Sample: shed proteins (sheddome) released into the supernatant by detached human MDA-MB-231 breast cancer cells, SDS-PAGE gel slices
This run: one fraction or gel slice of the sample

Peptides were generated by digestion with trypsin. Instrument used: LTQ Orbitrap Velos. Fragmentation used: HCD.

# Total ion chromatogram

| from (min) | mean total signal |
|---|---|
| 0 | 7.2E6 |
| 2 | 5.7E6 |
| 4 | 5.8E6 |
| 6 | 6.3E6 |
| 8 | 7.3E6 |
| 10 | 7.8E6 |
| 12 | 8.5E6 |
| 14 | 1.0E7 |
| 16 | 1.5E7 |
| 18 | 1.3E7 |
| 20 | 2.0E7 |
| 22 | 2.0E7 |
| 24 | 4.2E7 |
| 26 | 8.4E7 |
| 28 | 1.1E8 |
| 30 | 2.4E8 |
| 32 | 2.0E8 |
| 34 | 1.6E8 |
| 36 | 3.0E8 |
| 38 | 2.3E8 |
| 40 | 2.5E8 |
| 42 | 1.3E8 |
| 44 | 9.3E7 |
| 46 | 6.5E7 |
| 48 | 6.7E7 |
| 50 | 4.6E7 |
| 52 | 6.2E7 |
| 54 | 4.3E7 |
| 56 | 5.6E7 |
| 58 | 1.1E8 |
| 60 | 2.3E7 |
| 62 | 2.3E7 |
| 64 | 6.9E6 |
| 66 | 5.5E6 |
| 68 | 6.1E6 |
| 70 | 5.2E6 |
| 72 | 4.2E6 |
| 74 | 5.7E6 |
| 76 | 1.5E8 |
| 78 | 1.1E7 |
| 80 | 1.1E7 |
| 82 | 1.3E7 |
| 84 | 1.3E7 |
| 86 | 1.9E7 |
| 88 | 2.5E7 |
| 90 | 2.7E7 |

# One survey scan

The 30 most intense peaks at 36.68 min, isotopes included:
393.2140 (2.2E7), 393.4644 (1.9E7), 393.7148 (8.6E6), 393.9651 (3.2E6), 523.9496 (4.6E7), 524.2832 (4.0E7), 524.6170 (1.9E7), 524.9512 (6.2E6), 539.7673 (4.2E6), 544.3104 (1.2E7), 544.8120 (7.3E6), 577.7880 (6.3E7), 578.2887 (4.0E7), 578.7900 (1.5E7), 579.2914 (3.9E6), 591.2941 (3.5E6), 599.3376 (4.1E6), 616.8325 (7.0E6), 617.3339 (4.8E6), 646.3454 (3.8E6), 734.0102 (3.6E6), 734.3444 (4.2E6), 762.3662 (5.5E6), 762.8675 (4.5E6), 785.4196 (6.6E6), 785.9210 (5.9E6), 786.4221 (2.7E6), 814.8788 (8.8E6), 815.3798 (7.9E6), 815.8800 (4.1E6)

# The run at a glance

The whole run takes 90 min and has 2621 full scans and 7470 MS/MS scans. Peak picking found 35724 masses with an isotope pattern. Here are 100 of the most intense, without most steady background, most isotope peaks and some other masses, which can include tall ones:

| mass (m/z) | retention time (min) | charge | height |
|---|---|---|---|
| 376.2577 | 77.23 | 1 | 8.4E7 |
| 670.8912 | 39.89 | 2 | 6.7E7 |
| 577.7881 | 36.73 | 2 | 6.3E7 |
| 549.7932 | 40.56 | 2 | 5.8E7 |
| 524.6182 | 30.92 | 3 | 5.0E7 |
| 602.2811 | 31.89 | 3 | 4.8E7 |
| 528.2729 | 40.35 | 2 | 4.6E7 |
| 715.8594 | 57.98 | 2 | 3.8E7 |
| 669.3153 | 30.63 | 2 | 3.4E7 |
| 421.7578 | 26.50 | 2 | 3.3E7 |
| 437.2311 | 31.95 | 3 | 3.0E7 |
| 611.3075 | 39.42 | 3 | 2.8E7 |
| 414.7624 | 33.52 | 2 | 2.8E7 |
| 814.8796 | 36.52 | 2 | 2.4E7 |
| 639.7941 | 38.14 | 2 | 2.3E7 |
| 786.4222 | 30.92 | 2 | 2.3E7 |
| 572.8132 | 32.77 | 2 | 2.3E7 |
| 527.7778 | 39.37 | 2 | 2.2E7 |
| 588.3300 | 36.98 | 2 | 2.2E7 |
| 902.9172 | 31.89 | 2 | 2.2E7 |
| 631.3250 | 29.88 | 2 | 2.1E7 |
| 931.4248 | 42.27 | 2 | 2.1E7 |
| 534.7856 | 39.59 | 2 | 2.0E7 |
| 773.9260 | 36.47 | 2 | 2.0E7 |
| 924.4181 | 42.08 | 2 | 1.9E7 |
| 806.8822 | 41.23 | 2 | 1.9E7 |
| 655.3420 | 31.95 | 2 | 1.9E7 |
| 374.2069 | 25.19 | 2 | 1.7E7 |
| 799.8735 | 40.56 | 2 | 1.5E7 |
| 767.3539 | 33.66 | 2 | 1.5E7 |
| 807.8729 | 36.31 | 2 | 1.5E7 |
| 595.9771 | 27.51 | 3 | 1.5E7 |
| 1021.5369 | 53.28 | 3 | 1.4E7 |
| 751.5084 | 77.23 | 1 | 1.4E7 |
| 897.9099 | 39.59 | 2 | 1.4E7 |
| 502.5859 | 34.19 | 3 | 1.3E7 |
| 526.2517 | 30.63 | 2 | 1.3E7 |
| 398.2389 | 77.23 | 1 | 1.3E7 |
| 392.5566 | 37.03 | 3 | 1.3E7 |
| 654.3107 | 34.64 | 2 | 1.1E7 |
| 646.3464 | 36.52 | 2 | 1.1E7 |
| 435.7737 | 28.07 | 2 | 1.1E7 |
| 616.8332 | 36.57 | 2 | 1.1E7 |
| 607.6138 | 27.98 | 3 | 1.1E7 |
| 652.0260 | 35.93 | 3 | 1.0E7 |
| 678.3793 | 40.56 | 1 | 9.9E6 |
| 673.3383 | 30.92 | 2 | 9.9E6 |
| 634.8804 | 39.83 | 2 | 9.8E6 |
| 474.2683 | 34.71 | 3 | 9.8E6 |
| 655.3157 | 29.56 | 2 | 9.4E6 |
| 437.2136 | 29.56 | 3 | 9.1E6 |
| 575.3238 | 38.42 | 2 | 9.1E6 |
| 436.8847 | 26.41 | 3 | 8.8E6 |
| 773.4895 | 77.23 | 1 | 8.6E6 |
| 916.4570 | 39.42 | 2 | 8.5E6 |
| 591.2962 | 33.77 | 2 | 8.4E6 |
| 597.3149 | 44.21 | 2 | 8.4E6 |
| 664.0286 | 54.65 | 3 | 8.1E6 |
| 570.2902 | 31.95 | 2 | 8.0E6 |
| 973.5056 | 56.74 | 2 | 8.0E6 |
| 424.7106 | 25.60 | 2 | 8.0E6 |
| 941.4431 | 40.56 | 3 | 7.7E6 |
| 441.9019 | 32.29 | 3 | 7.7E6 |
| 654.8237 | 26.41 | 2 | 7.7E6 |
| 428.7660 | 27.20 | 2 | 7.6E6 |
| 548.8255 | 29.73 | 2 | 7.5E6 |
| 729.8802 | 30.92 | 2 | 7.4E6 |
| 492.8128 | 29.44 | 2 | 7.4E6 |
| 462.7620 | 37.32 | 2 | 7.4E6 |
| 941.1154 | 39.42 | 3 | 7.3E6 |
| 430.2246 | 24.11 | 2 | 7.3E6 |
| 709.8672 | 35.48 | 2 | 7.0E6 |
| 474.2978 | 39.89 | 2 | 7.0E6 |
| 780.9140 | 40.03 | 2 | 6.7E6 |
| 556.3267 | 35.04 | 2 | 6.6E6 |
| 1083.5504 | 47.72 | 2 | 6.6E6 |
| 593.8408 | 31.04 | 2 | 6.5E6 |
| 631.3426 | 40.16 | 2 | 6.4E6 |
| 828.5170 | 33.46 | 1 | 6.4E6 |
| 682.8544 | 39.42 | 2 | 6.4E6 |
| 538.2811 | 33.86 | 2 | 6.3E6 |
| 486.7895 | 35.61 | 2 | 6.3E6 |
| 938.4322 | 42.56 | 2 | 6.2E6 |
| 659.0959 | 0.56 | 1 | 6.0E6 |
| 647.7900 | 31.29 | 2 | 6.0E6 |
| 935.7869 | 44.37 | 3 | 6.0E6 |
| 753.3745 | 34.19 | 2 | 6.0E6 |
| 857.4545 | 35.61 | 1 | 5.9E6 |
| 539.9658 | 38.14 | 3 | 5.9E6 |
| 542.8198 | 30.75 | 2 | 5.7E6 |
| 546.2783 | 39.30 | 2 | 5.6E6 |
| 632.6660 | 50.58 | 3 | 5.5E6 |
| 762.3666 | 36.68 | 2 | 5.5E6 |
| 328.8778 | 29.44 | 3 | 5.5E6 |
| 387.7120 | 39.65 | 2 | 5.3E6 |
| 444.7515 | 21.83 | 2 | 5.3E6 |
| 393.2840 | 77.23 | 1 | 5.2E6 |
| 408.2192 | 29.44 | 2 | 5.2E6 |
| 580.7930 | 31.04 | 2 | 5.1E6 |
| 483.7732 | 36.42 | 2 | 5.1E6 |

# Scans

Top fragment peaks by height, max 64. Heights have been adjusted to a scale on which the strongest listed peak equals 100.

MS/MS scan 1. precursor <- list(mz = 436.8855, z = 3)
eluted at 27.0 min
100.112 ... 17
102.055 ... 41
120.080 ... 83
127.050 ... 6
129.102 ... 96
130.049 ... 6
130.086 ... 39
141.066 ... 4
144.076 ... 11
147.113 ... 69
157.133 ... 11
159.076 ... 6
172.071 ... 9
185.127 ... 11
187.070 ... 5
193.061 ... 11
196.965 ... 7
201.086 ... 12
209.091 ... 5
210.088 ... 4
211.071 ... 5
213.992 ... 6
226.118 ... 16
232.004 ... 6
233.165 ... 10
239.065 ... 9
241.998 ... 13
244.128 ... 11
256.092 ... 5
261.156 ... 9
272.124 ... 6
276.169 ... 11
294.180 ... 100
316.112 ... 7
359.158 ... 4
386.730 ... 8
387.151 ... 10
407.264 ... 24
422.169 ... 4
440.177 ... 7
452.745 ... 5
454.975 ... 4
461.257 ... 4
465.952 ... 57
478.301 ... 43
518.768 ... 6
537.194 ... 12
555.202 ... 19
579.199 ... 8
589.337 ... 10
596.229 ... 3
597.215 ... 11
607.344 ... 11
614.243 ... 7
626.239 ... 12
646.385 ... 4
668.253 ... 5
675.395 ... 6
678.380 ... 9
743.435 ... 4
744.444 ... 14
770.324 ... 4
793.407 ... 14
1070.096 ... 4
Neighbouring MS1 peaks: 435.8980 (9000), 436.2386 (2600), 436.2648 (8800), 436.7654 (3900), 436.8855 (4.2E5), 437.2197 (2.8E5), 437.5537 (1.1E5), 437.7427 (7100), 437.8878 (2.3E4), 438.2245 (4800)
Assignments: y1 +K = 147.113; y2 +F = 294.180; y3 +L = 407.264; y4 +A = 478.301; y5 +E = 607.344; y6 +A = 678.380; y7 +D = 793.407; y8 2+ +K = 461.257; y9 2+ +D = 518.768; b2 +NG = 172.071; y1-H2O = 129.102; y1-NH3 = 130.086; y2-H2O = 276.169; y5-H2O = 589.337; y8-NH3 2+ = 452.745; b3-NH3 = 256.092; b6-NH3 = 614.243; a2 = 144.076; int(GT-H2O) = 141.066; int(AL-CO) = 157.133; int(GT) = 159.076; int(AL) = 185.127; int(DA) = 187.070; int(AE) = 201.086; int(DK) = 244.128; int(AEA) = 272.124; int(DAE) = 316.112; int(DKD) = 359.158; int(DAEA) = 387.151; E immonium = 102.055; F immonium = 120.080
Peptide matches:
1. NGTDKDAEALFK (confidence 0.99)
Source protein: Caspase-7 (CASP7, P55210)

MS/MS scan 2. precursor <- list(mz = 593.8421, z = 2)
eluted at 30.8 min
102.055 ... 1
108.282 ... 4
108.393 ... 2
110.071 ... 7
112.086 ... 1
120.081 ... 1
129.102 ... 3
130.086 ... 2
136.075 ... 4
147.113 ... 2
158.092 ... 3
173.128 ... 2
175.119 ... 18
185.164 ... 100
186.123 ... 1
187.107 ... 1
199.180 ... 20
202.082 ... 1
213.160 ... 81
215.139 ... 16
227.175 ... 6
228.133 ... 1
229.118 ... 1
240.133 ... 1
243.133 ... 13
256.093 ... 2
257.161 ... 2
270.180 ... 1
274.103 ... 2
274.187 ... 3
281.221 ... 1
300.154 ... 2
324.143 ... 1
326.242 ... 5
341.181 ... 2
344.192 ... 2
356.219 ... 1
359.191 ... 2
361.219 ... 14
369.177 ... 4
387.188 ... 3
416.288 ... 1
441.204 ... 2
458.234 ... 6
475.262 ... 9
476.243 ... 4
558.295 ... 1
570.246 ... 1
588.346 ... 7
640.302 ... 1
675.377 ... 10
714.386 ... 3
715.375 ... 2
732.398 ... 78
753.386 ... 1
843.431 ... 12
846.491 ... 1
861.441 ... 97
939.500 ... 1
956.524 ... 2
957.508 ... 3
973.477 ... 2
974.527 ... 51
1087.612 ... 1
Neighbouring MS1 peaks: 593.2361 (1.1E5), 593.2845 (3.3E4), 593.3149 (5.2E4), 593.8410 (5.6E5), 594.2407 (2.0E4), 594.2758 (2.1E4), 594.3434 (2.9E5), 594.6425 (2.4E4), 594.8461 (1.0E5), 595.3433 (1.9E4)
Assignments: y1 +R = 175.119; y2 +V = 274.187; y3 +S = 361.219; y4 +N = 475.262; y5 +I = 588.346; y6 +S = 675.377; y7 +G = 732.398; y8 +E = 861.441; y9 +I = 974.527; y10 +L = 1087.612; b2 +VL = 213.160; b3 +I = 326.242; y1-NH3 = 158.092; y2-NH3 = 257.161; y3-NH3 = 344.192; y4-NH3 = 458.234; y7-H2O = 714.386; y7-NH3 = 715.375; y8-H2O = 843.431; a2 = 185.164; int(SV) = 187.107; int(LI-CO) = 199.180; int(NS) = 202.082; int(IE-CO) = 215.139; int(LI) = 227.175; int(IN) = 228.133; int(IE) = 243.133; int(EGS-H2O) = 256.093; int(EGS) = 274.103; int(IEG) = 300.154; int(LIE) = 356.219; int(IEGS) = 387.188; E immonium = 102.055; R-NH3 immonium = 112.086
Peptide matches:
1. VLIEGSINSVR (confidence 0.99)
Source protein: Actin-related protein 2/3 complex subunit 4 (ARPC4, P59998)

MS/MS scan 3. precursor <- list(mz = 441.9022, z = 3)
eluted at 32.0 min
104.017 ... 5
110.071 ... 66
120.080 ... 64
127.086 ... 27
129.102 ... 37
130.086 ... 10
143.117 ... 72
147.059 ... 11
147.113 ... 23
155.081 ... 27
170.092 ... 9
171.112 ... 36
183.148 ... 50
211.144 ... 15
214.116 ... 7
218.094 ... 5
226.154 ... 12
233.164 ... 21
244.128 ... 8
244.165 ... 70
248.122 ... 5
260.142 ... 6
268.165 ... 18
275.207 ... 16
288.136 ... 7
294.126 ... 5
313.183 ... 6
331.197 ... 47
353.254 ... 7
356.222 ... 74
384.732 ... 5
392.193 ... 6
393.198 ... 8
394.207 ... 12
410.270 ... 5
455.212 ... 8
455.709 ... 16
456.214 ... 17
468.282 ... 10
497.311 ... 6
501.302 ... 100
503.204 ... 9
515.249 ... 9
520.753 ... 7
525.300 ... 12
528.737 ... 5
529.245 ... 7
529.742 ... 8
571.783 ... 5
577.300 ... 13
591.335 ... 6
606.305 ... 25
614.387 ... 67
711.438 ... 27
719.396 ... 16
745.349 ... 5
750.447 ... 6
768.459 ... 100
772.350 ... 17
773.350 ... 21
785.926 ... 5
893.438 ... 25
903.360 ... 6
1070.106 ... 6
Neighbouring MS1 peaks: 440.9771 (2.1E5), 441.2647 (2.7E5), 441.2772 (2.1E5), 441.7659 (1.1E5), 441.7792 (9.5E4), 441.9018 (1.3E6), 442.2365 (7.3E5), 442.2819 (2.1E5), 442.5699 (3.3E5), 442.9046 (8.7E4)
Assignments: y1 +K = 147.113; y2 +K = 275.207; y4 2+ +ED = 260.142; y5 +S = 606.305; y6 +L = 719.396; y7 +C(+71.04) = 893.438; y8 2+ +F = 520.753; y9 2+ +L = 577.300; b2 +AV = 171.112; y1-H2O = 129.102; y1-NH3 = 130.086; a2 = 143.117; F immonium = 120.080
Peptide matches:
1. AVLFC(+71.04)LSEDKK (confidence 0.90)
Source protein: Cofilin-1 (CFL1, P23528)

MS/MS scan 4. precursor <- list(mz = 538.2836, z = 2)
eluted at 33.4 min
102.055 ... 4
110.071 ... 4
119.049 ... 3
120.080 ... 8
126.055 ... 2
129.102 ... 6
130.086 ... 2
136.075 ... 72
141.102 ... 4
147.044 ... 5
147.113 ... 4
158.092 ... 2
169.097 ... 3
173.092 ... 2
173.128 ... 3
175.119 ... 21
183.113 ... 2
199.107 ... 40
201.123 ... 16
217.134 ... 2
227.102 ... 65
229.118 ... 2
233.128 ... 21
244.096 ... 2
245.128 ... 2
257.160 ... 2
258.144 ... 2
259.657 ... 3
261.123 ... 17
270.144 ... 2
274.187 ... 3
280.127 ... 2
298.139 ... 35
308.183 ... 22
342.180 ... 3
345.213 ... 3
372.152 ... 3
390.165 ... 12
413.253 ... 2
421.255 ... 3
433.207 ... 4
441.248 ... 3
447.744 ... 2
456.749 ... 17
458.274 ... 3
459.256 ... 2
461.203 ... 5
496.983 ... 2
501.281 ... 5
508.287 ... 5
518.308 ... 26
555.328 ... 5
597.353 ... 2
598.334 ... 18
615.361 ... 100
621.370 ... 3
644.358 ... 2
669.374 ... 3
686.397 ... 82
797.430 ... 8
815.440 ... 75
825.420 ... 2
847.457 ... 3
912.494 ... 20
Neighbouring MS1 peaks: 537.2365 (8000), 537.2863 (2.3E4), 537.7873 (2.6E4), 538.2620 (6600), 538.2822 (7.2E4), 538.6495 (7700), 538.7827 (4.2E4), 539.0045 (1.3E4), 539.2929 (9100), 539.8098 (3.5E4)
Assignments: y1 +R = 175.119; y2 +V = 274.187; y3 +F = 421.255; y4 +P = 518.308; y4 2+ = 259.657; y5 +P = 615.361; y5 2+ = 308.183; y6 +A = 686.397; y7 +E = 815.440; y8 +P = 912.494; y8 2+ = 456.749; b2 +YP = 261.123; b3 +E = 390.165; b4 +A = 461.203; y1-NH3 = 158.092; y2-NH3 = 257.160; y4-NH3 = 501.281; y5-NH3 = 598.334; y6-NH3 = 669.374; y7-H2O = 797.430; y8-H2O 2+ = 447.744; b3-H2O = 372.152; a2 = 233.128; a4 = 433.207; int(AP-CO) = 141.102; int(AP) = 169.097; int(PE-CO) = 199.107; int(PF-CO) = 217.134; int(PE) = 227.102; int(PF) = 245.128; int(PEA-H2O) = 280.127; int(PEA) = 298.139; int(PPF) = 342.180; int(PPFV) = 441.248; E immonium = 102.055; F immonium = 120.080; Y immonium = 136.075
Peptide matches:
1. YPEAPPFVR (confidence 0.99)
Source protein: Ubiquitin-conjugating enzyme E2 variant 1 (UBE2V1, Q13404)

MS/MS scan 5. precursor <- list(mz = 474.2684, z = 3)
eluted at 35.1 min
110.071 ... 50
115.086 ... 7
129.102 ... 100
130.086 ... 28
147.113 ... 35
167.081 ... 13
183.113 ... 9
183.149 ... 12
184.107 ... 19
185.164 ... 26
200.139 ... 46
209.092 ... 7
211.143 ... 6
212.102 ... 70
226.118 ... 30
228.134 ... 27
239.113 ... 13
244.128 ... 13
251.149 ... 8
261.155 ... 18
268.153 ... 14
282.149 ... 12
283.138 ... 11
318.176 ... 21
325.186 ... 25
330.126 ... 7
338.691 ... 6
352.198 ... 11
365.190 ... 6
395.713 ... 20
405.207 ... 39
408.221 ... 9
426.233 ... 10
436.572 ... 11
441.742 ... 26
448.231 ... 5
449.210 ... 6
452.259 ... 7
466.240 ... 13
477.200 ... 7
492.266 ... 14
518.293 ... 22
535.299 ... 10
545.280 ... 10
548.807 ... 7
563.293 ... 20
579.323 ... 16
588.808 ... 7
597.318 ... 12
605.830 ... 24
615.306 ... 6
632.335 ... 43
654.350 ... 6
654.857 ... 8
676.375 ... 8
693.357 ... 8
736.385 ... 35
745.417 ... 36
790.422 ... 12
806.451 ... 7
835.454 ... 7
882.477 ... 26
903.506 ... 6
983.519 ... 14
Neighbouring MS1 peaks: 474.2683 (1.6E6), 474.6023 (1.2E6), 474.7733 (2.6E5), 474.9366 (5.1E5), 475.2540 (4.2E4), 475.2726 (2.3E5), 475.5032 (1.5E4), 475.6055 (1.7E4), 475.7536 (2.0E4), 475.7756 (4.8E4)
Assignments: y1 +K = 147.113; y2 +N = 261.155; y3 +G = 318.176; y4 +S = 405.207; y5 +L = 518.293; y6 +N = 632.335; y7 +L = 745.417; y8 +H = 882.477; y8 2+ = 441.742; y9 +T = 983.519; y9 2+ = 492.266; y10 2+ +L = 548.807; y11 2+ +N = 605.830; y12 2+ +P = 654.350; y12 3+ = 436.572; b2 +LP = 211.143; b3 +N = 325.186; b6 +LTH = 676.375; b6 2+ = 338.691; b8 +LN = 903.506; b8 2+ = 452.259; y1-H2O = 129.102; y1-NH3 = 130.086; y2-NH3 = 244.128; y6-NH3 = 615.306; y11-NH3 2+ = 597.318; a2 = 183.149; int(PN-CO) = 184.107; int(NL-CO) = 200.139; int(PN) = 212.102; int(NL) = 228.134; int(TH) = 239.113; int(HL) = 251.149; int(LTH) = 352.198; int(HLN) = 365.190; int(PNLT) = 426.233; int(NLTH) = 466.240; int(PNLTH) = 563.293; H immonium = 110.071; y12 2+ M+1 = 654.857
Peptide matches:
1. LPNLTHLNLSGNK (confidence 0.99)
Source protein: Acidic leucine-rich nuclear phosphoprotein 32 family member B (ANP32B, Q92688)

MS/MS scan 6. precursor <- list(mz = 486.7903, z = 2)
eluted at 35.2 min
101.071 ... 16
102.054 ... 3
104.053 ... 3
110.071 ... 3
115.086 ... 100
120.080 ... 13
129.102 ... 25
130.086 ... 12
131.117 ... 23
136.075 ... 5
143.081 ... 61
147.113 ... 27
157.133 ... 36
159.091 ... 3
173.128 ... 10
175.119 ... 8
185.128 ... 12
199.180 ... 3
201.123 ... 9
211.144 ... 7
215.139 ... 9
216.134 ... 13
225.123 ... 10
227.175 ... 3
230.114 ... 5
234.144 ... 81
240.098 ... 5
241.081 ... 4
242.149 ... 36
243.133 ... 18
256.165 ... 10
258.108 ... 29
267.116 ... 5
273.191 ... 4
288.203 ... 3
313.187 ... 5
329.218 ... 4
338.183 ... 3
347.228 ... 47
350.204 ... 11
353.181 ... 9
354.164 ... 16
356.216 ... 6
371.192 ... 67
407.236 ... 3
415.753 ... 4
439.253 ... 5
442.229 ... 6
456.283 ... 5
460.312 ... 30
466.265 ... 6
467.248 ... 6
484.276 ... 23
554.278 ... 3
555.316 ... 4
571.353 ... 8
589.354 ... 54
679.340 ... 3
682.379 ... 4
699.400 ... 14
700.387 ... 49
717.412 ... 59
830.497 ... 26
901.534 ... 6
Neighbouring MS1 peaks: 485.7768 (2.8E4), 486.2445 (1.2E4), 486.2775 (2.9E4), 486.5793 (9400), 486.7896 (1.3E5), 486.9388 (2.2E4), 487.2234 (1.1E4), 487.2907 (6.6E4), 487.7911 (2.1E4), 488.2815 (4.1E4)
Assignments: y1 +K = 147.113; y2 +S = 234.144; y3 +L = 347.228; y4 +L = 460.312; y5 +E = 589.354; y6 +Q = 717.412; y7 +L = 830.497; y7 2+ = 415.753; y8 +A = 901.534; b2 +AA = 143.081; b3 +L = 256.165; y1-H2O = 129.102; y1-NH3 = 130.086; y2-H2O = 216.134; y3-H2O = 329.218; y6-H2O = 699.400; y6-NH3 = 700.387; y6-H2O 2+ = 350.204; y7-NH3 2+ = 407.236; a2 = 115.086; int(AL-CO) = 157.133; int(LS-CO) = 173.128; int(AL) = 185.128; int(LL-CO) = 199.180; int(LS) = 201.123; int(EL-CO) = 215.139; int(EL-H2O) = 225.123; int(LL) = 227.175; int(QE-CO) = 230.114; int(QE-H2O) = 240.098; int(LQ) = 242.149; int(EL) = 243.133; int(QE) = 258.108; int(ALQ) = 313.187; int(LQE-H2O) = 353.181; int(ELL) = 356.216; int(LQE) = 371.192; int(ALQE) = 442.229; int(LQEL) = 484.276; Q immonium = 101.071; E immonium = 102.054
Peptide matches:
1. AALQELLSK (confidence 0.99)
Source protein: Small ribosomal subunit protein eS25 (RPS25, P62851)

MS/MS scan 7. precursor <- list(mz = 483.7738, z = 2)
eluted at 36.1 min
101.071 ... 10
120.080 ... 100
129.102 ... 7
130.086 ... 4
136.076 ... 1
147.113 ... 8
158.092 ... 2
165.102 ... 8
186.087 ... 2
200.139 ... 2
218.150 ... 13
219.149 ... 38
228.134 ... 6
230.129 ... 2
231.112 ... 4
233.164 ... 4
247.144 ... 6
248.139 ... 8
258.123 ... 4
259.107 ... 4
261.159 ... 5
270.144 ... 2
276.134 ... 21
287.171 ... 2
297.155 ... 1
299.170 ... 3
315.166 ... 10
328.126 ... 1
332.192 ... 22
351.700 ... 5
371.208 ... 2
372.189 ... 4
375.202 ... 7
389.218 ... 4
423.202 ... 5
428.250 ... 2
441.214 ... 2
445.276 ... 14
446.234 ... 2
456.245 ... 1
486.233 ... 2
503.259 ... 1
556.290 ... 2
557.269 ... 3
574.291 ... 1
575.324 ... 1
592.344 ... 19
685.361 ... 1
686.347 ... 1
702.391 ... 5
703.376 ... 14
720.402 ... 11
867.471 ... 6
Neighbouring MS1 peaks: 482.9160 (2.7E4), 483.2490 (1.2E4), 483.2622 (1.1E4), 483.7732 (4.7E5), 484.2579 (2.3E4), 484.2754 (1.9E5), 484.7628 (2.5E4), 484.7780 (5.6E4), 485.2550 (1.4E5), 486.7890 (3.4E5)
Assignments: y1 +K = 147.113; y2 +A = 218.150; y3 +N = 332.192; y4 +L = 445.276; y5 +F = 592.344; y6 +Q = 720.402; y7 +F = 867.471; b2 +VF = 247.144; b3 +Q = 375.202; y1-H2O = 129.102; y1-NH3 = 130.086; y2-H2O = 200.139; y3-NH3 = 315.166; y4-NH3 = 428.250; y6-NH3 = 703.376; a2 = 219.149; int(NA-CO) = 158.092; int(NA) = 186.087; int(LN) = 228.134; int(FL-CO) = 233.164; int(FQ-CO) = 248.139; int(FL) = 261.159; int(FQ) = 276.134; int(LNA) = 299.170; int(QFL) = 389.218; int(FQF) = 423.202; int(QFLN) = 503.259; Q immonium = 101.071; F immonium = 120.080
Peptide matches:
1. VFQFLNAK (confidence 0.99)
Source protein: Large ribosomal subunit protein eL24 (RPL24, P83731)

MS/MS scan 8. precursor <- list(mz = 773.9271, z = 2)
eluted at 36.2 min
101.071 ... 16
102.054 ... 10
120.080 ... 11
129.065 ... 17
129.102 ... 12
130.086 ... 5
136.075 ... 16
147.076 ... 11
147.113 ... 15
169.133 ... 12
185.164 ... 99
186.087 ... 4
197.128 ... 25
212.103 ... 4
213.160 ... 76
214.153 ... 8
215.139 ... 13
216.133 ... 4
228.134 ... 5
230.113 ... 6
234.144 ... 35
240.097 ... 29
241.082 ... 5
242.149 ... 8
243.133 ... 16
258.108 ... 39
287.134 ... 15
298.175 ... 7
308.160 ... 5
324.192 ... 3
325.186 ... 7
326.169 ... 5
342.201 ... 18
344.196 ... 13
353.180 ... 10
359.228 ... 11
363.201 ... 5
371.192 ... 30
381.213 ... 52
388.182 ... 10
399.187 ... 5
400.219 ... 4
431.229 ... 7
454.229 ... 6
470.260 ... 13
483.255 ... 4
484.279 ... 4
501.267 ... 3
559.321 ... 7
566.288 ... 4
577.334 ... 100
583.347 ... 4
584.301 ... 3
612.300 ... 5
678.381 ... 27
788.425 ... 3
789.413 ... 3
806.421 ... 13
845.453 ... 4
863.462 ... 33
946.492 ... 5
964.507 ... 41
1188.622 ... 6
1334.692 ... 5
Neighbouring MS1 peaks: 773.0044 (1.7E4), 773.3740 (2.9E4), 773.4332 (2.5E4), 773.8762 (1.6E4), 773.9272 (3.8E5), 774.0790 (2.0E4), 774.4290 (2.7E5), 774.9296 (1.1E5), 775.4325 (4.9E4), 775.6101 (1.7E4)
Assignments: y1 +K = 147.113; y2 +S = 234.144; y3 +F = 381.213; y5 +PV = 577.334; y6 +T = 678.381; y8 +GQ = 863.462; y9 +T = 964.507; y12 +EQL = 1334.692; b2 +VL = 213.160; b3 +E = 342.201; b4 +Q = 470.260; b5 +L = 583.347; y1-H2O = 129.102; y1-NH3 = 130.086; y2-H2O = 216.133; y3-H2O = 363.201; y5-H2O = 559.321; y7-H2O = 788.425; y7-NH3 = 789.413; y8-H2O = 845.453; y9-H2O = 946.492; y11-NH3 = 1188.622; b3-H2O = 324.192; a2 = 185.164; int(PV-CO) = 169.133; int(GQ) = 186.087; int(PV) = 197.128; int(QT-H2O) = 212.103; int(QL-CO) = 214.153; int(LT) = 215.139; int(QT) = 230.113; int(EQ-H2O) = 240.097; int(QL) = 242.149; int(LE) = 243.133; int(EQ) = 258.108; int(TGQ) = 287.134; int(TPV) = 298.175; int(PVF) = 344.196; int(LEQ-H2O) = 353.180; int(LEQ) = 371.192; int(TGQT) = 388.182; int(QLTG) = 400.219; int(PVFS) = 431.229; int(LEQL) = 484.279; Q immonium = 101.071; E immonium = 102.054; F immonium = 120.080
Peptide matches:
1. VLEQLTGQTPVFSK (confidence 0.99)
Source protein: Large ribosomal subunit protein uL5 (RPL11, P62913)

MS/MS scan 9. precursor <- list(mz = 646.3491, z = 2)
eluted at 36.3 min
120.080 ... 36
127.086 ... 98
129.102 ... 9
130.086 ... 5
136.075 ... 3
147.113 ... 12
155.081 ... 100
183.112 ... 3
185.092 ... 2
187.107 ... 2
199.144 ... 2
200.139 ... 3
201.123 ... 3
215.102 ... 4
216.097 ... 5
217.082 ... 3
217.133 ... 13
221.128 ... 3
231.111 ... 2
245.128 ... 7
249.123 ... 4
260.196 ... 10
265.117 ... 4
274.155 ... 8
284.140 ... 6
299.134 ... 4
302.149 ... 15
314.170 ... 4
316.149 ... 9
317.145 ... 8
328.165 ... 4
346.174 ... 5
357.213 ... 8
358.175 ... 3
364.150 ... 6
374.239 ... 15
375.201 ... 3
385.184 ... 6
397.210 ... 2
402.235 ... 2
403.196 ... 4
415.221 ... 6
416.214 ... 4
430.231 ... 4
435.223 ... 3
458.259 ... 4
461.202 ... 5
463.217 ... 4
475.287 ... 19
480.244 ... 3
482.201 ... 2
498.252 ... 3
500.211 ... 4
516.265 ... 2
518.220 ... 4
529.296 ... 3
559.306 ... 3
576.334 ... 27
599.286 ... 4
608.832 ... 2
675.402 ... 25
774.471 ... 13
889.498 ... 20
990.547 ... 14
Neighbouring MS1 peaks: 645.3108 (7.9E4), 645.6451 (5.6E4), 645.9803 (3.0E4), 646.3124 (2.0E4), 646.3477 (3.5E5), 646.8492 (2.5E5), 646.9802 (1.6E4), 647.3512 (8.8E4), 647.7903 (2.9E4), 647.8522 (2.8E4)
Assignments: y1 +K = 147.113; y2 +L = 260.196; y3 +N = 374.239; y4 +T = 475.287; y5 +T = 576.334; y6 +V = 675.402; y7 +V = 774.471; y8 +D = 889.498; y9 +T = 990.547; b2 +GP = 155.081; b3 +F = 302.149; b4 +T = 403.196; b5 +D = 518.220; y1-H2O = 129.102; y1-NH3 = 130.086; y3-NH3 = 357.213; y4-NH3 = 458.259; y5-NH3 = 559.306; y11-H2O 2+ = 608.832; b3-H2O = 284.140; b4-H2O = 385.184; b5-H2O = 500.211; b6-H2O = 599.286; a2 = 127.086; a3 = 274.155; a4 = 375.201; int(VT-H2O) = 183.112; int(DV-CO) = 187.107; int(VV) = 199.144; int(VT) = 201.123; int(DV) = 215.102; int(TN) = 216.097; int(TD) = 217.082; int(PF-CO) = 217.133; int(FT-CO) = 221.128; int(FT-H2O) = 231.111; int(PF) = 245.128; int(FT) = 249.123; int(TTN-H2O) = 299.134; int(DVV) = 314.170; int(TDV) = 316.149; int(TTN) = 317.145; int(PFT-H2O) = 328.165; int(PFT) = 346.174; int(FTD) = 364.150; int(TDVV) = 415.221; int(VTTN) = 416.214; int(TTNL) = 430.231; int(PFTD) = 461.202; int(FTDV) = 463.217; F immonium = 120.080
Peptide matches:
1. GPFTDVVTTNLK (confidence 0.99)
Source protein: Vesicle-associated membrane protein-associated protein A (VAPA, Q9P0L0) (or a close relative)

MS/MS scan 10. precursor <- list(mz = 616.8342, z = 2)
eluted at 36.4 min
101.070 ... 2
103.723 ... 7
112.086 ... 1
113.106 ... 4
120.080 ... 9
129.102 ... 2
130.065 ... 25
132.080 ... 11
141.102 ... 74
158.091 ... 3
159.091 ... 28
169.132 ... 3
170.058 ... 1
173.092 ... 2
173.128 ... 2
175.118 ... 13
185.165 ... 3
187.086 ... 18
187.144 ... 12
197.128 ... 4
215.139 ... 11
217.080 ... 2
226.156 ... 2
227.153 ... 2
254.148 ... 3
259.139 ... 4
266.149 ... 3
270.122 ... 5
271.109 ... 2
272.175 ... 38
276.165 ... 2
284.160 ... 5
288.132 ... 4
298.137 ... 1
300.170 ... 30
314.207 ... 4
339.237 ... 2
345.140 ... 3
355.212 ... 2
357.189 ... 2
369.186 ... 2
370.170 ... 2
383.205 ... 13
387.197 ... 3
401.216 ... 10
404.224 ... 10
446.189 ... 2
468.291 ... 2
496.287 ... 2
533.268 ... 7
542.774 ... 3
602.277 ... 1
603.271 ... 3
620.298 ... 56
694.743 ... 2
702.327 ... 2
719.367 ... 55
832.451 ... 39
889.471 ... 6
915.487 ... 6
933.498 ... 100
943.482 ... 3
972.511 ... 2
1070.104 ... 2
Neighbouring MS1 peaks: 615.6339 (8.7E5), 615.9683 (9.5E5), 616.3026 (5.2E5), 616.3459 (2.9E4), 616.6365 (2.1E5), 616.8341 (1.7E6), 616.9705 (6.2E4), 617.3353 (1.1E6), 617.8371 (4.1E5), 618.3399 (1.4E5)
Assignments: y1 +R = 175.118; y2 +T = 276.165; y3 +Q = 404.224; y4 +E = 533.268; y5 +S = 620.298; y6 +V = 719.367; y7 +L = 832.451; y8 +T = 933.498; b2 +LW = 300.170; b3 +T = 401.216; y1-NH3 = 158.091; y2-NH3 = 259.139; y3-NH3 = 387.197; y5-NH3 = 603.271; y8-H2O = 915.487; b3-H2O = 383.205; b4-H2O = 496.287; a2 = 272.175; int(TL-CO) = 187.144; int(TL-H2O) = 197.128; int(TL) = 215.139; int(SE) = 217.080; int(WT-H2O) = 270.122; int(WT) = 288.132; int(TLV) = 314.207; int(SEQ) = 345.140; int(SEQT) = 446.189; Q immonium = 101.070; R-NH3 immonium = 112.086; W immonium = 159.091
Peptide matches:
1. LWTLVSEQTR (confidence 0.99)
Source protein: Large ribosomal subunit protein uL15 (RPL27A, P46776)

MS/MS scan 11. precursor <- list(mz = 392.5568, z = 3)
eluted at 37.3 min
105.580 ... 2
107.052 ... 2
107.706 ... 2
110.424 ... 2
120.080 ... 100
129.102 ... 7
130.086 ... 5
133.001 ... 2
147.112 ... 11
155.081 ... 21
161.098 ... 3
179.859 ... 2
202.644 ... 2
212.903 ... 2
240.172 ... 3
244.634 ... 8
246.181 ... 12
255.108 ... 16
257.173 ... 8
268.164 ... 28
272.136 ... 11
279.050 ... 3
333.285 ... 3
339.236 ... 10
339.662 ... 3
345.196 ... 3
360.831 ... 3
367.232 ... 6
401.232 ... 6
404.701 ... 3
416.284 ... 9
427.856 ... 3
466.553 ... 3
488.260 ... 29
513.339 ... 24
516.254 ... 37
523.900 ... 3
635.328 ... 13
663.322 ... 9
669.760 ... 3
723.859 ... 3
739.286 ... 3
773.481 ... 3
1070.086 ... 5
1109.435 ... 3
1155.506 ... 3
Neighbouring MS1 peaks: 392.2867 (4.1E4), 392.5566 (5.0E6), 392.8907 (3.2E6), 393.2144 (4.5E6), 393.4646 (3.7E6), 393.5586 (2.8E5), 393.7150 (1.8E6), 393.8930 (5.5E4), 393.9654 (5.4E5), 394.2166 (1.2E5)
Assignments: y1 +K = 147.112; y2 +V = 246.181; y4 +GL = 416.284; y5 +P = 513.339; y5 2+ = 257.173; b2 +DR = 272.136; b4 +PF = 516.254; b5 +F = 663.322; y1-H2O = 129.102; y1-NH3 = 130.086; b2-NH3 = 255.108; a4 = 488.260; a5 = 635.328; int(PG) = 155.081; int(PGL) = 268.164; int(PGLV) = 367.232; int(RPF) = 401.232; F immonium = 120.080
Peptide matches:
1. DRPFFPGLVK (confidence 0.99)
Source protein: Isoform 3 of Nucleoside diphosphate kinase B (NME2, P22392-2) (or a close relative)

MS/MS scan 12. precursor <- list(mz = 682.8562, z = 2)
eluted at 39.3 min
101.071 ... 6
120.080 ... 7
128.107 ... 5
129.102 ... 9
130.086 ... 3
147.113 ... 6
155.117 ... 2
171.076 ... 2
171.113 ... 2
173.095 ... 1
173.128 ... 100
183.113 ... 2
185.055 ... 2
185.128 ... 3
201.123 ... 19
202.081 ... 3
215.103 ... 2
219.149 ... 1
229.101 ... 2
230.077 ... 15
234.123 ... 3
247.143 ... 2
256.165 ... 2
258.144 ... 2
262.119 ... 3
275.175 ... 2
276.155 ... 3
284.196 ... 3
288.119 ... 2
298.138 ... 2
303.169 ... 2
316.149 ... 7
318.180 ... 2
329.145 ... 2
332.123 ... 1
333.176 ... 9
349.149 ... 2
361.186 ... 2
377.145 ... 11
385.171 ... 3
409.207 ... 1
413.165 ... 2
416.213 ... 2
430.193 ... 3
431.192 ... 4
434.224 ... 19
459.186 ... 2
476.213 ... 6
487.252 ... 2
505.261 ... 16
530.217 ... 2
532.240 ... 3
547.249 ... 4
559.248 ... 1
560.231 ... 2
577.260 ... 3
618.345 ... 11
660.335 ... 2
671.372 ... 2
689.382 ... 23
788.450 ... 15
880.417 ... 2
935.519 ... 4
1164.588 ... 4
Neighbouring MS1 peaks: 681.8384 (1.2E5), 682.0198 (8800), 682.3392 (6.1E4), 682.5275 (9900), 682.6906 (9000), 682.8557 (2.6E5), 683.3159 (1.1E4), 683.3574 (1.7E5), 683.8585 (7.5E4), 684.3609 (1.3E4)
Assignments: y1 +K = 147.113; y2 +E = 276.155; y3 +G = 333.176; y4 +T = 434.224; y5 +A = 505.261; y6 +L = 618.345; y7 +A = 689.382; y8 +V = 788.450; y9 +F = 935.519; y11 +DN = 1164.588; b2 +TV = 201.123; b3 +D = 316.149; b4 +N = 430.193; b5 +F = 577.260; y1-H2O = 129.102; y1-NH3 = 130.086; y2-H2O = 258.144; y4-H2O = 416.213; y5-H2O = 487.252; y7-H2O = 671.372; b2-H2O = 183.113; b3-H2O = 298.138; b4-NH3 = 413.165; b5-H2O = 559.248; b5-NH3 = 560.231; a2 = 173.128; int(VA) = 171.113; int(AL) = 185.128; int(DN-CO) = 202.081; int(VD) = 215.103; int(FV-CO) = 219.149; int(DN) = 230.077; int(NF-CO) = 234.123; int(FV) = 247.143; int(ALA) = 256.165; int(NF) = 262.119; int(VAL) = 284.196; int(TGE) = 288.119; int(FVA) = 318.180; int(VDN) = 329.145; int(NFV) = 361.186; int(DNF) = 377.145; int(VDNF) = 476.213; F immonium = 120.080
Peptide matches:
1. TVDNFVALATGEK (confidence 0.99)
Source protein: Peptidyl-prolyl cis-trans isomerase B (PPIB, P23284)

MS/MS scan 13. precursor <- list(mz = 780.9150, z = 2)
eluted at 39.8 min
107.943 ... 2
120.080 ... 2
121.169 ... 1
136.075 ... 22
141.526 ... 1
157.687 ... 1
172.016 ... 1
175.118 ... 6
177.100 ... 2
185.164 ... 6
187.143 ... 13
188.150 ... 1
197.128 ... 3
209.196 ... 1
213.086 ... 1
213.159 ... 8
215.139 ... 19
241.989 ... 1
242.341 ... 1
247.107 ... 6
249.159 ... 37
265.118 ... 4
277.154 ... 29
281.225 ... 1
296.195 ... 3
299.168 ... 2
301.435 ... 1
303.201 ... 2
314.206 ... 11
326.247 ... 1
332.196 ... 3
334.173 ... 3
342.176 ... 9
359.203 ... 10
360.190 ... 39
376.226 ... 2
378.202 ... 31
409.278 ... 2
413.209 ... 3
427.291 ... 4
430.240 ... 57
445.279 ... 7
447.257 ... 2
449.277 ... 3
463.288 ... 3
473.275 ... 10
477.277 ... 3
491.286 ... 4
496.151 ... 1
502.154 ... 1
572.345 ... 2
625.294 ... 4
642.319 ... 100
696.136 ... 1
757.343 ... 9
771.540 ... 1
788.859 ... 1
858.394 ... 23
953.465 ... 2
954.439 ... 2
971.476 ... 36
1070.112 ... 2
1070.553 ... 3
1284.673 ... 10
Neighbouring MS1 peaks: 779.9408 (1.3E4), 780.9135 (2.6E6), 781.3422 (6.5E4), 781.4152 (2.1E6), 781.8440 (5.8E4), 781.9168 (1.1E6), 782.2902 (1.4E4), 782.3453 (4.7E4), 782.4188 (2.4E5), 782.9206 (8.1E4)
Assignments: y1 +R = 175.118; y3 +PS = 359.203; y4 +A = 430.240; y6 +PD = 642.319; y7 +D = 757.343; y8 +T = 858.394; y9 +L = 971.476; y10 +V = 1070.553; y12 +TL = 1284.673; b2 +LY = 277.154; b3 +T = 378.202; b4 +L = 491.286; y3-NH3 = 342.176; y4-NH3 = 413.209; y6-NH3 = 625.294; y9-H2O = 953.465; b3-H2O = 360.190; b4-H2O = 473.275; b5-H2O = 572.345; a2 = 249.159; a4 = 463.288; int(LV-CO) = 185.164; int(TL-CO) = 187.143; int(TL-H2O) = 197.128; int(DP) = 213.086; int(LV) = 213.159; int(TL) = 215.139; int(YT-H2O) = 247.107; int(YT) = 265.118; int(TLV-H2O) = 296.195; int(TLV) = 314.206; int(TLVL) = 427.291; Y immonium = 136.075
Peptide matches:
1. LYTLVLTDPDAPSR (confidence 0.99)
Source protein: Phosphatidylethanolamine-binding protein 1 (PEBP1, P30086)

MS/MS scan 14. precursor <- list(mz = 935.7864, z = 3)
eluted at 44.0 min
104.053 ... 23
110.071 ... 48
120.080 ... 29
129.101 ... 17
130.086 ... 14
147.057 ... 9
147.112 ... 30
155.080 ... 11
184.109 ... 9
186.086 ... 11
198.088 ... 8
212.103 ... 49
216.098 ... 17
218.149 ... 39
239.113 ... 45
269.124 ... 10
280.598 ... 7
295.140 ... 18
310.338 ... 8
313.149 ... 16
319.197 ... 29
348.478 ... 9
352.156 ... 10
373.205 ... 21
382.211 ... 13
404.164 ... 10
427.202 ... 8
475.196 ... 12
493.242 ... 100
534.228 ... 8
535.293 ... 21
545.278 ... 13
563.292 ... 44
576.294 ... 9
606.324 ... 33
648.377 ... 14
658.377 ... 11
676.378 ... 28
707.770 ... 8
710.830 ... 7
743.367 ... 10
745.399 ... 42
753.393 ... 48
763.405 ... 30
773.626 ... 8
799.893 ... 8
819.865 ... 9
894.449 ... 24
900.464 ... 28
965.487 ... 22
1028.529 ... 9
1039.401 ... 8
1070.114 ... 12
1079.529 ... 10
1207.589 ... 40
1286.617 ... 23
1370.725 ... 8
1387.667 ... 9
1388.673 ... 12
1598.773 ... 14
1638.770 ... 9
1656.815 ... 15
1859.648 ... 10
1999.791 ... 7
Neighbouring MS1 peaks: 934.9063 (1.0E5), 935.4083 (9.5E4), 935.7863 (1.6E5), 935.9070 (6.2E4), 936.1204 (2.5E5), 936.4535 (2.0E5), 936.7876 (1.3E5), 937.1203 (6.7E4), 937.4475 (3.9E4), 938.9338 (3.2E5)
Assignments: y1 +K = 147.112; y2 +A = 218.149; y3 +T = 319.197; y4 +C(+71.04) = 493.242; y5 +I = 606.324; y6 +F = 753.393; y7 +F = 900.464; y8 +Q = 1028.529; y11 +NGS = 1286.617; y12 +T = 1387.667; y14 +PN = 1598.773; y14 2+ = 799.893; b2 +HT = 239.113; b6 = 563.292; b7 +L = 676.378; b8 +S = 763.405; b8 2+ = 382.211; b9 +M = 894.449; b10 +A = 965.487; b11 +N = 1079.529; b13 +AG = 1207.589; y1-H2O = 129.101; y1-NH3 = 130.086; y15-NH3 = 1638.770; b6-H2O = 545.278; b8-H2O = 745.399; b8-H2O 2+ = 373.205; int(GP) = 155.080; int(PN-CO) = 184.109; int(AN) = 186.086; int(NT-H2O) = 198.088; int(PN) = 212.103; int(NT) = 216.098; int(GPN) = 269.124; int(PNT-H2O) = 295.140; int(PNT) = 313.149; M immonium = 104.053; H immonium = 110.071; F immonium = 120.080; y12 M+1 = 1388.673
Peptide matches:
1. HTGPGILSMANAGPNTNGSQFFIC(+71.04)TAK (confidence 0.90)
Source protein: Peptidyl-prolyl cis-trans isomerase A (PPIA, P62937)

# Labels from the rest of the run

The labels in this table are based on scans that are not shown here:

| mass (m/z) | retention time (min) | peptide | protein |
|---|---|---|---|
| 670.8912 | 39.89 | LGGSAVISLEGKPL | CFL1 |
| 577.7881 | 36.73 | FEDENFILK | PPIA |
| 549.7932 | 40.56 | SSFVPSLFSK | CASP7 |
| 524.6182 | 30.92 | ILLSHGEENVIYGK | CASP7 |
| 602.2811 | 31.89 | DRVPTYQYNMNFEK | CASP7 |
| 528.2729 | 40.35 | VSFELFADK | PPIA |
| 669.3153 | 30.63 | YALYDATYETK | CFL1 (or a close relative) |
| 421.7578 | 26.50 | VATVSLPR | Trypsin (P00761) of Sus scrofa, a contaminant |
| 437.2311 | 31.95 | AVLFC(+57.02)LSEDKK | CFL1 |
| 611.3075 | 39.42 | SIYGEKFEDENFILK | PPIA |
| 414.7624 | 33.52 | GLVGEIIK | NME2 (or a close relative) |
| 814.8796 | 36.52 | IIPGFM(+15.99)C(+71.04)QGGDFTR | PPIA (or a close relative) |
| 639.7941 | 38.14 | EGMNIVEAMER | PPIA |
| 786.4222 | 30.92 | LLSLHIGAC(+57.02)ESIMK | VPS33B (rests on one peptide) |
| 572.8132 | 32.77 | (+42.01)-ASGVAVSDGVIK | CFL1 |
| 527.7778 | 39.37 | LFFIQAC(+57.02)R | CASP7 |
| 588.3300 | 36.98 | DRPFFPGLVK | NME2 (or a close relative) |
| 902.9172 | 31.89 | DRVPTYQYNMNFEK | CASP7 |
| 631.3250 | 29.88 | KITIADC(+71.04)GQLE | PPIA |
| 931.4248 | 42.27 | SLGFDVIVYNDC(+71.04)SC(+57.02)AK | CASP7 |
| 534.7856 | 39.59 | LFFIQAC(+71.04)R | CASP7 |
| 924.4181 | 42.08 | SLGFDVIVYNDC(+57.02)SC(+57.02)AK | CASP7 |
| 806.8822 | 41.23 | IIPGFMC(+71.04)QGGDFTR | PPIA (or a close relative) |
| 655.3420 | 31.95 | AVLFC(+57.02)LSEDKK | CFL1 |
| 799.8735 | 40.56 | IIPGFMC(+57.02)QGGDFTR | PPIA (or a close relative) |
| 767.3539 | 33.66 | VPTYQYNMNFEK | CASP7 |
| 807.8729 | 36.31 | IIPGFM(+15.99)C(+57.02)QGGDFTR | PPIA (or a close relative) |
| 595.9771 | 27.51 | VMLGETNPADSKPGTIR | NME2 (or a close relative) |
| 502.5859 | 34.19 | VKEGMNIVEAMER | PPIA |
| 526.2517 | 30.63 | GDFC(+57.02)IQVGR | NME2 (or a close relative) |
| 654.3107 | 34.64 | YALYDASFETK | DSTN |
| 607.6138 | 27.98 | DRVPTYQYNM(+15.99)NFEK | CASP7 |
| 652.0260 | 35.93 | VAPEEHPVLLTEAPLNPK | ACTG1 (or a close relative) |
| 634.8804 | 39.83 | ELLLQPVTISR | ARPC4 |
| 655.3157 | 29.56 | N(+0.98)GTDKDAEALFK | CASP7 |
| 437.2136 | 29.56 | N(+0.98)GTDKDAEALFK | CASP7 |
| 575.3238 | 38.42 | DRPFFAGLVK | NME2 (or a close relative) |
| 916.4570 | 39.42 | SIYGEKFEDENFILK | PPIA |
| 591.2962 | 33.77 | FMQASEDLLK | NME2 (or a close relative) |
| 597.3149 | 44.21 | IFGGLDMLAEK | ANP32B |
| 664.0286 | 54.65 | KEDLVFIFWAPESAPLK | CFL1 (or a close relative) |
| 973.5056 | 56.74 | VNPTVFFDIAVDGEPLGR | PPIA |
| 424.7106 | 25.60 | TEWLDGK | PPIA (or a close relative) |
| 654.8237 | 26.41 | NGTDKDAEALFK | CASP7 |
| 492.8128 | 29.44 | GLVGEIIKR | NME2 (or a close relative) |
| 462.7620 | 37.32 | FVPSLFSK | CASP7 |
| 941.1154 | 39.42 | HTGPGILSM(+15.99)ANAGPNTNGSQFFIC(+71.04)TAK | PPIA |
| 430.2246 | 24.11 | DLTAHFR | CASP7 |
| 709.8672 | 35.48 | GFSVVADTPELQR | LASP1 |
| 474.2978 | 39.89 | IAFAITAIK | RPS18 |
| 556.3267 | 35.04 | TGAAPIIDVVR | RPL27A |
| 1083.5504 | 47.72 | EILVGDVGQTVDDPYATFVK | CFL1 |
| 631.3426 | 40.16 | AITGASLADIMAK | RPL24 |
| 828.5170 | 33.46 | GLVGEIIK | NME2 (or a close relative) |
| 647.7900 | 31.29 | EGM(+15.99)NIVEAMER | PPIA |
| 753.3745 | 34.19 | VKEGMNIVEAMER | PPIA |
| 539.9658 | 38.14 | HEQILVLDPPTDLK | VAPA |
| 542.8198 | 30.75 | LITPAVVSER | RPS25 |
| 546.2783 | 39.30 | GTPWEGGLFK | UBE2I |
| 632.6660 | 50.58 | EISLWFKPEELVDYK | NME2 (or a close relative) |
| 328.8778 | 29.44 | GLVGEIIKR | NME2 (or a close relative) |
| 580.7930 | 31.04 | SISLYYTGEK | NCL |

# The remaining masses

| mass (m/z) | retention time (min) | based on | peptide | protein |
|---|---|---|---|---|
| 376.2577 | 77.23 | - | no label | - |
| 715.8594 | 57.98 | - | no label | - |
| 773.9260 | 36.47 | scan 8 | VLEQLTGQTPVFSK | RPL11 |
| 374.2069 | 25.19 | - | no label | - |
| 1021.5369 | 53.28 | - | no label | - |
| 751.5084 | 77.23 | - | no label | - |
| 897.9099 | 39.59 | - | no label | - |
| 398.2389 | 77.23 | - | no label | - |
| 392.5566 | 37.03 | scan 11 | DRPFFPGLVK | NME2 (or a close relative) |
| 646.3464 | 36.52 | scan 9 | GPFTDVVTTNLK | VAPA (or a close relative) |
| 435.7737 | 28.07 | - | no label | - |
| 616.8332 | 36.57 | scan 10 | LWTLVSEQTR | RPL27A |
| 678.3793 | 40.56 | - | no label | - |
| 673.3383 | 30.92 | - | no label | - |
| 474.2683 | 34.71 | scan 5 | LPNLTHLNLSGNK | ANP32B |
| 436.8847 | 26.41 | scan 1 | NGTDKDAEALFK | CASP7 |
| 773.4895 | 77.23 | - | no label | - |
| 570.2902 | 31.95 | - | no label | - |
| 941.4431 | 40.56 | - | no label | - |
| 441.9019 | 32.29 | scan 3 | AVLFC(+71.04)LSEDKK | CFL1 |
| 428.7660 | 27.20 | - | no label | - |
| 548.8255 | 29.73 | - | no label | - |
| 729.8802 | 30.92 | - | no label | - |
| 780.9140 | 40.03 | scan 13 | LYTLVLTDPDAPSR | PEBP1 |
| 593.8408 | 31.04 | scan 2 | VLIEGSINSVR | ARPC4 |
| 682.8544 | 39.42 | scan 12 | TVDNFVALATGEK | PPIB |
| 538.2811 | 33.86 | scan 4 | YPEAPPFVR | UBE2V1 |
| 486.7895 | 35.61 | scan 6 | AALQELLSK | RPS25 |
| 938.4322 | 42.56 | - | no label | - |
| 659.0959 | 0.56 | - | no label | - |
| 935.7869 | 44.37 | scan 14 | HTGPGILSMANAGPNTNGSQFFIC(+71.04)TAK | PPIA |
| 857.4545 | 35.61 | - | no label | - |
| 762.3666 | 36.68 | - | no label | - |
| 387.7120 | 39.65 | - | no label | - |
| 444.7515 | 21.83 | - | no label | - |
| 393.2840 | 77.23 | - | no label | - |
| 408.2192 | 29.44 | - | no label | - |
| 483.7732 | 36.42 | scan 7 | VFQFLNAK | RPL24 |

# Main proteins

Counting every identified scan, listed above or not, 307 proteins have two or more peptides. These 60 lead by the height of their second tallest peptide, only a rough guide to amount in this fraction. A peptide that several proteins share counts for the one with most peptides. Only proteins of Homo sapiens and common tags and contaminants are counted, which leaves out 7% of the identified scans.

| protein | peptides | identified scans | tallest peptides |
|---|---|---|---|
| Caspase-7 (CASP7, P55210) | 38 | 136 | 5.8E7 5.0E7 4.8E7 |
| Peptidyl-prolyl cis-trans isomerase A (PPIA, P62937) | 22 | 113 | 6.3E7 4.6E7 2.8E7 |
| Cofilin-1 (CFL1, P23528) | 27 | 77 | 6.7E7 3.4E7 3.0E7 |
| Isoform 3 of Nucleoside diphosphate kinase B (NME2, P22392-2) (or a close relative) | 21 | 72 | 2.8E7 2.4E7 2.2E7 |
| Acidic leucine-rich nuclear phosphoprotein 32 family member B (ANP32B, Q92688) | 14 | 23 | 9.8E6 8.4E6 3.8E6 |
| Large ribosomal subunit protein uL15 (RPL27A, P46776) | 6 | 8 | 1.1E7 6.6E6 1.2E6 |
| Actin-related protein 2/3 complex subunit 4 (ARPC4, P59998) | 9 | 16 | 9.8E6 6.5E6 3.3E6 |
| Vesicle-associated membrane protein-associated protein A (VAPA, Q9P0L0) | 8 | 19 | 1.1E7 5.9E6 4.4E6 |
| Small ribosomal subunit protein eS25 (RPS25, P62851) | 5 | 6 | 6.3E6 5.7E6 2.4E6 |
| Large ribosomal subunit protein eL24 (RPL24, P83731) | 5 | 7 | 6.4E6 5.1E6 2.2E5 |
| Eukaryotic translation initiation factor 5A-1 (EIF5A, P63241) | 16 | 35 | 5.0E6 5.0E6 3.9E6 |
| Actin, cytoplasmic 2 (ACTG1, P63261) (or a close relative) | 9 | 14 | 1.0E7 5.0E6 4.6E6 |
| Ubiquitin-conjugating enzyme E2 variant 1 (UBE2V1, Q13404) | 9 | 14 | 6.3E6 5.0E6 3.0E6 |
| Large ribosomal subunit protein uL5 (RPL11, P62913) | 13 | 23 | 2.0E7 4.7E6 8.8E5 |
| ADP-ribosylation factor 1 (ARF1, P84077) | 12 | 29 | 2.0E7 4.4E6 3.7E6 |
| Small ribosomal subunit protein uS13 (RPS18, P62269) | 15 | 21 | 7.0E6 4.4E6 2.7E6 |
| Prostaglandin E synthase 3 (PTGES3, Q15185) | 8 | 13 | 5.1E6 4.4E6 1.8E6 |
| Nucleolin (NCL, P19338) | 14 | 20 | 5.1E6 4.3E6 4.0E6 |
| Transgelin-2 (TAGLN2, P37802) | 16 | 30 | 4.6E6 4.2E6 3.5E6 |
| Phosphatidylethanolamine-binding protein 1 (PEBP1, P30086) | 14 | 27 | 6.7E6 4.2E6 4.1E6 |
| Stathmin (STMN1, P16949) | 11 | 20 | 4.4E6 4.1E6 3.1E6 |
| Malignant T-cell-amplified sequence 1 (MCTS1, Q9ULC4) | 15 | 37 | 4.3E6 4.0E6 7.9E5 |
| Large ribosomal subunit protein eL27 (RPL27, P61353) | 7 | 10 | 4.4E6 4.0E6 2.2E6 |
| Destrin (DSTN, P60981) | 12 | 22 | 1.1E7 3.9E6 2.8E6 |
| SUMO-conjugating enzyme UBC9 (UBE2I, P63279) | 10 | 19 | 5.6E6 3.7E6 1.7E6 |
| Prefoldin subunit 2 (PFDN2, Q9UHV9) | 7 | 8 | 3.6E6 3.5E6 7.1E5 |
| Small ribosomal subunit protein uS17 (RPS11, P62280) | 13 | 24 | 4.3E6 3.3E6 2.3E6 |
| Small ribosomal subunit protein uS15 (RPS13, P62277) | 14 | 20 | 8.6E6 3.3E6 3.0E6 |
| Vesicle-trafficking protein SEC22b (SEC22B, O75396) | 16 | 30 | 4.5E6 3.0E6 2.9E6 |
| Large ribosomal subunit protein uL24 (RPL26, P61254) | 10 | 11 | 3.3E6 3.0E6 3.9E5 |
| ADP-ribosylation factor 6 (ARF6, P62330) | 6 | 8 | 3.1E6 2.8E6 5.7E5 |
| Actin-related protein 2/3 complex subunit 3 (ARPC3, O15145) | 12 | 19 | 3.4E6 2.7E6 9.5E5 |
| Large ribosomal subunit protein uL11 (RPL12, P30050) | 8 | 13 | 5.8E6 2.7E6 2.1E6 |
| Myosin regulatory light chain 12A (MYL12A, P19105) (or a close relative) | 9 | 18 | 3.2E6 2.6E6 1.9E6 |
| Large ribosomal subunit protein eL22 (RPL22, P35268) | 3 | 4 | 3.2E6 2.6E6 1.8E5 |
| Cofilin-2 (CFL2, Q9Y281) | 8 | 18 | 3.4E6 2.3E6 1.9E6 |
| ADP-ribosylation factor 4 (ARF4, P18085) | 6 | 10 | 3.3E6 2.3E6 1.5E6 |
| Small ribosomal subunit protein eS10 (RPS10, P46783) | 11 | 21 | 3.1E6 2.2E6 1.4E6 |
| Eukaryotic translation elongation factor 1 epsilon-1 (EEF1E1, O43324) | 8 | 15 | 4.6E6 2.2E6 2.2E6 |
| Adenine phosphoribosyltransferase (APRT, P07741) | 10 | 14 | 2.7E6 2.2E6 2.2E6 |
| Small ribosomal subunit protein uS9 (RPS16, P62249) | 9 | 13 | 4.7E6 2.2E6 1.3E6 |
| LIM and SH3 domain protein 1 (LASP1, Q14847) | 11 | 16 | 7.0E6 2.1E6 2.8E5 |
| Actin-related protein 2/3 complex subunit 5 (ARPC5, O15511) | 7 | 11 | 2.1E6 2.1E6 1.1E6 |
| NEDD8-conjugating enzyme Ubc12 (UBE2M, P61081) | 8 | 9 | 2.8E6 2.1E6 2.0E6 |
| Heterogeneous nuclear ribonucleoprotein K (HNRNPK, P61978) | 10 | 12 | 2.3E6 2.0E6 1.4E6 |
| Small ribosomal subunit protein eS17 (RPS17, P08708) | 11 | 19 | 4.1E6 1.9E6 1.4E6 |
| Large ribosomal subunit protein eL32 (RPL32, P62910) | 9 | 17 | 2.2E6 1.9E6 9.7E5 |
| Peptidyl-prolyl cis-trans isomerase B (PPIB, P23284) | 12 | 22 | 6.4E6 1.8E6 1.8E6 |
| Ras-related protein Rab-11B (RAB11B, Q15907) | 10 | 11 | 1.8E6 1.8E6 1.0E6 |
| Polypyrimidine tract-binding protein 1 (PTBP1, P26599) | 6 | 8 | 3.8E6 1.8E6 1.4E6 |
| Large ribosomal subunit protein eL20 (RPL18A, Q02543) | 12 | 21 | 2.2E6 1.7E6 1.4E6 |
| Small ribosomal subunit protein eS24 (RPS24, P62847) | 6 | 13 | 2.8E6 1.7E6 1.3E6 |
| Trypsin (P00761, Sus scrofa), a common contaminant | 7 | 10 | 3.3E7 1.7E6 1.1E6 |
| Deoxycytidylate deaminase (DCTD, P32321) | 8 | 11 | 2.4E6 1.6E6 1.0E6 |
| Glia maturation factor beta (GMFB, P60983) | 6 | 8 | 3.8E6 1.6E6 1.3E6 |
| Peroxiredoxin-5, mitochondrial (PRDX5, P30044) | 9 | 9 | 2.5E6 1.5E6 8.9E5 |
| N-alpha-acetyltransferase 50 (NAA50, Q9GZZ1) | 14 | 16 | 1.4E6 1.4E6 9.0E5 |
| Heterogeneous nuclear ribonucleoprotein A1 (HNRNPA1, P09651) (or a close relative) | 11 | 16 | 1.6E6 1.4E6 2.2E5 |
| Small ribosomal subunit protein uS11 (RPS14, P62263) | 10 | 17 | 1.7E6 1.3E6 1.2E6 |
| Activated RNA polymerase II transcriptional coactivator p15 (SUB1, P53999) | 9 | 12 | 2.4E6 1.3E6 1.1E6 |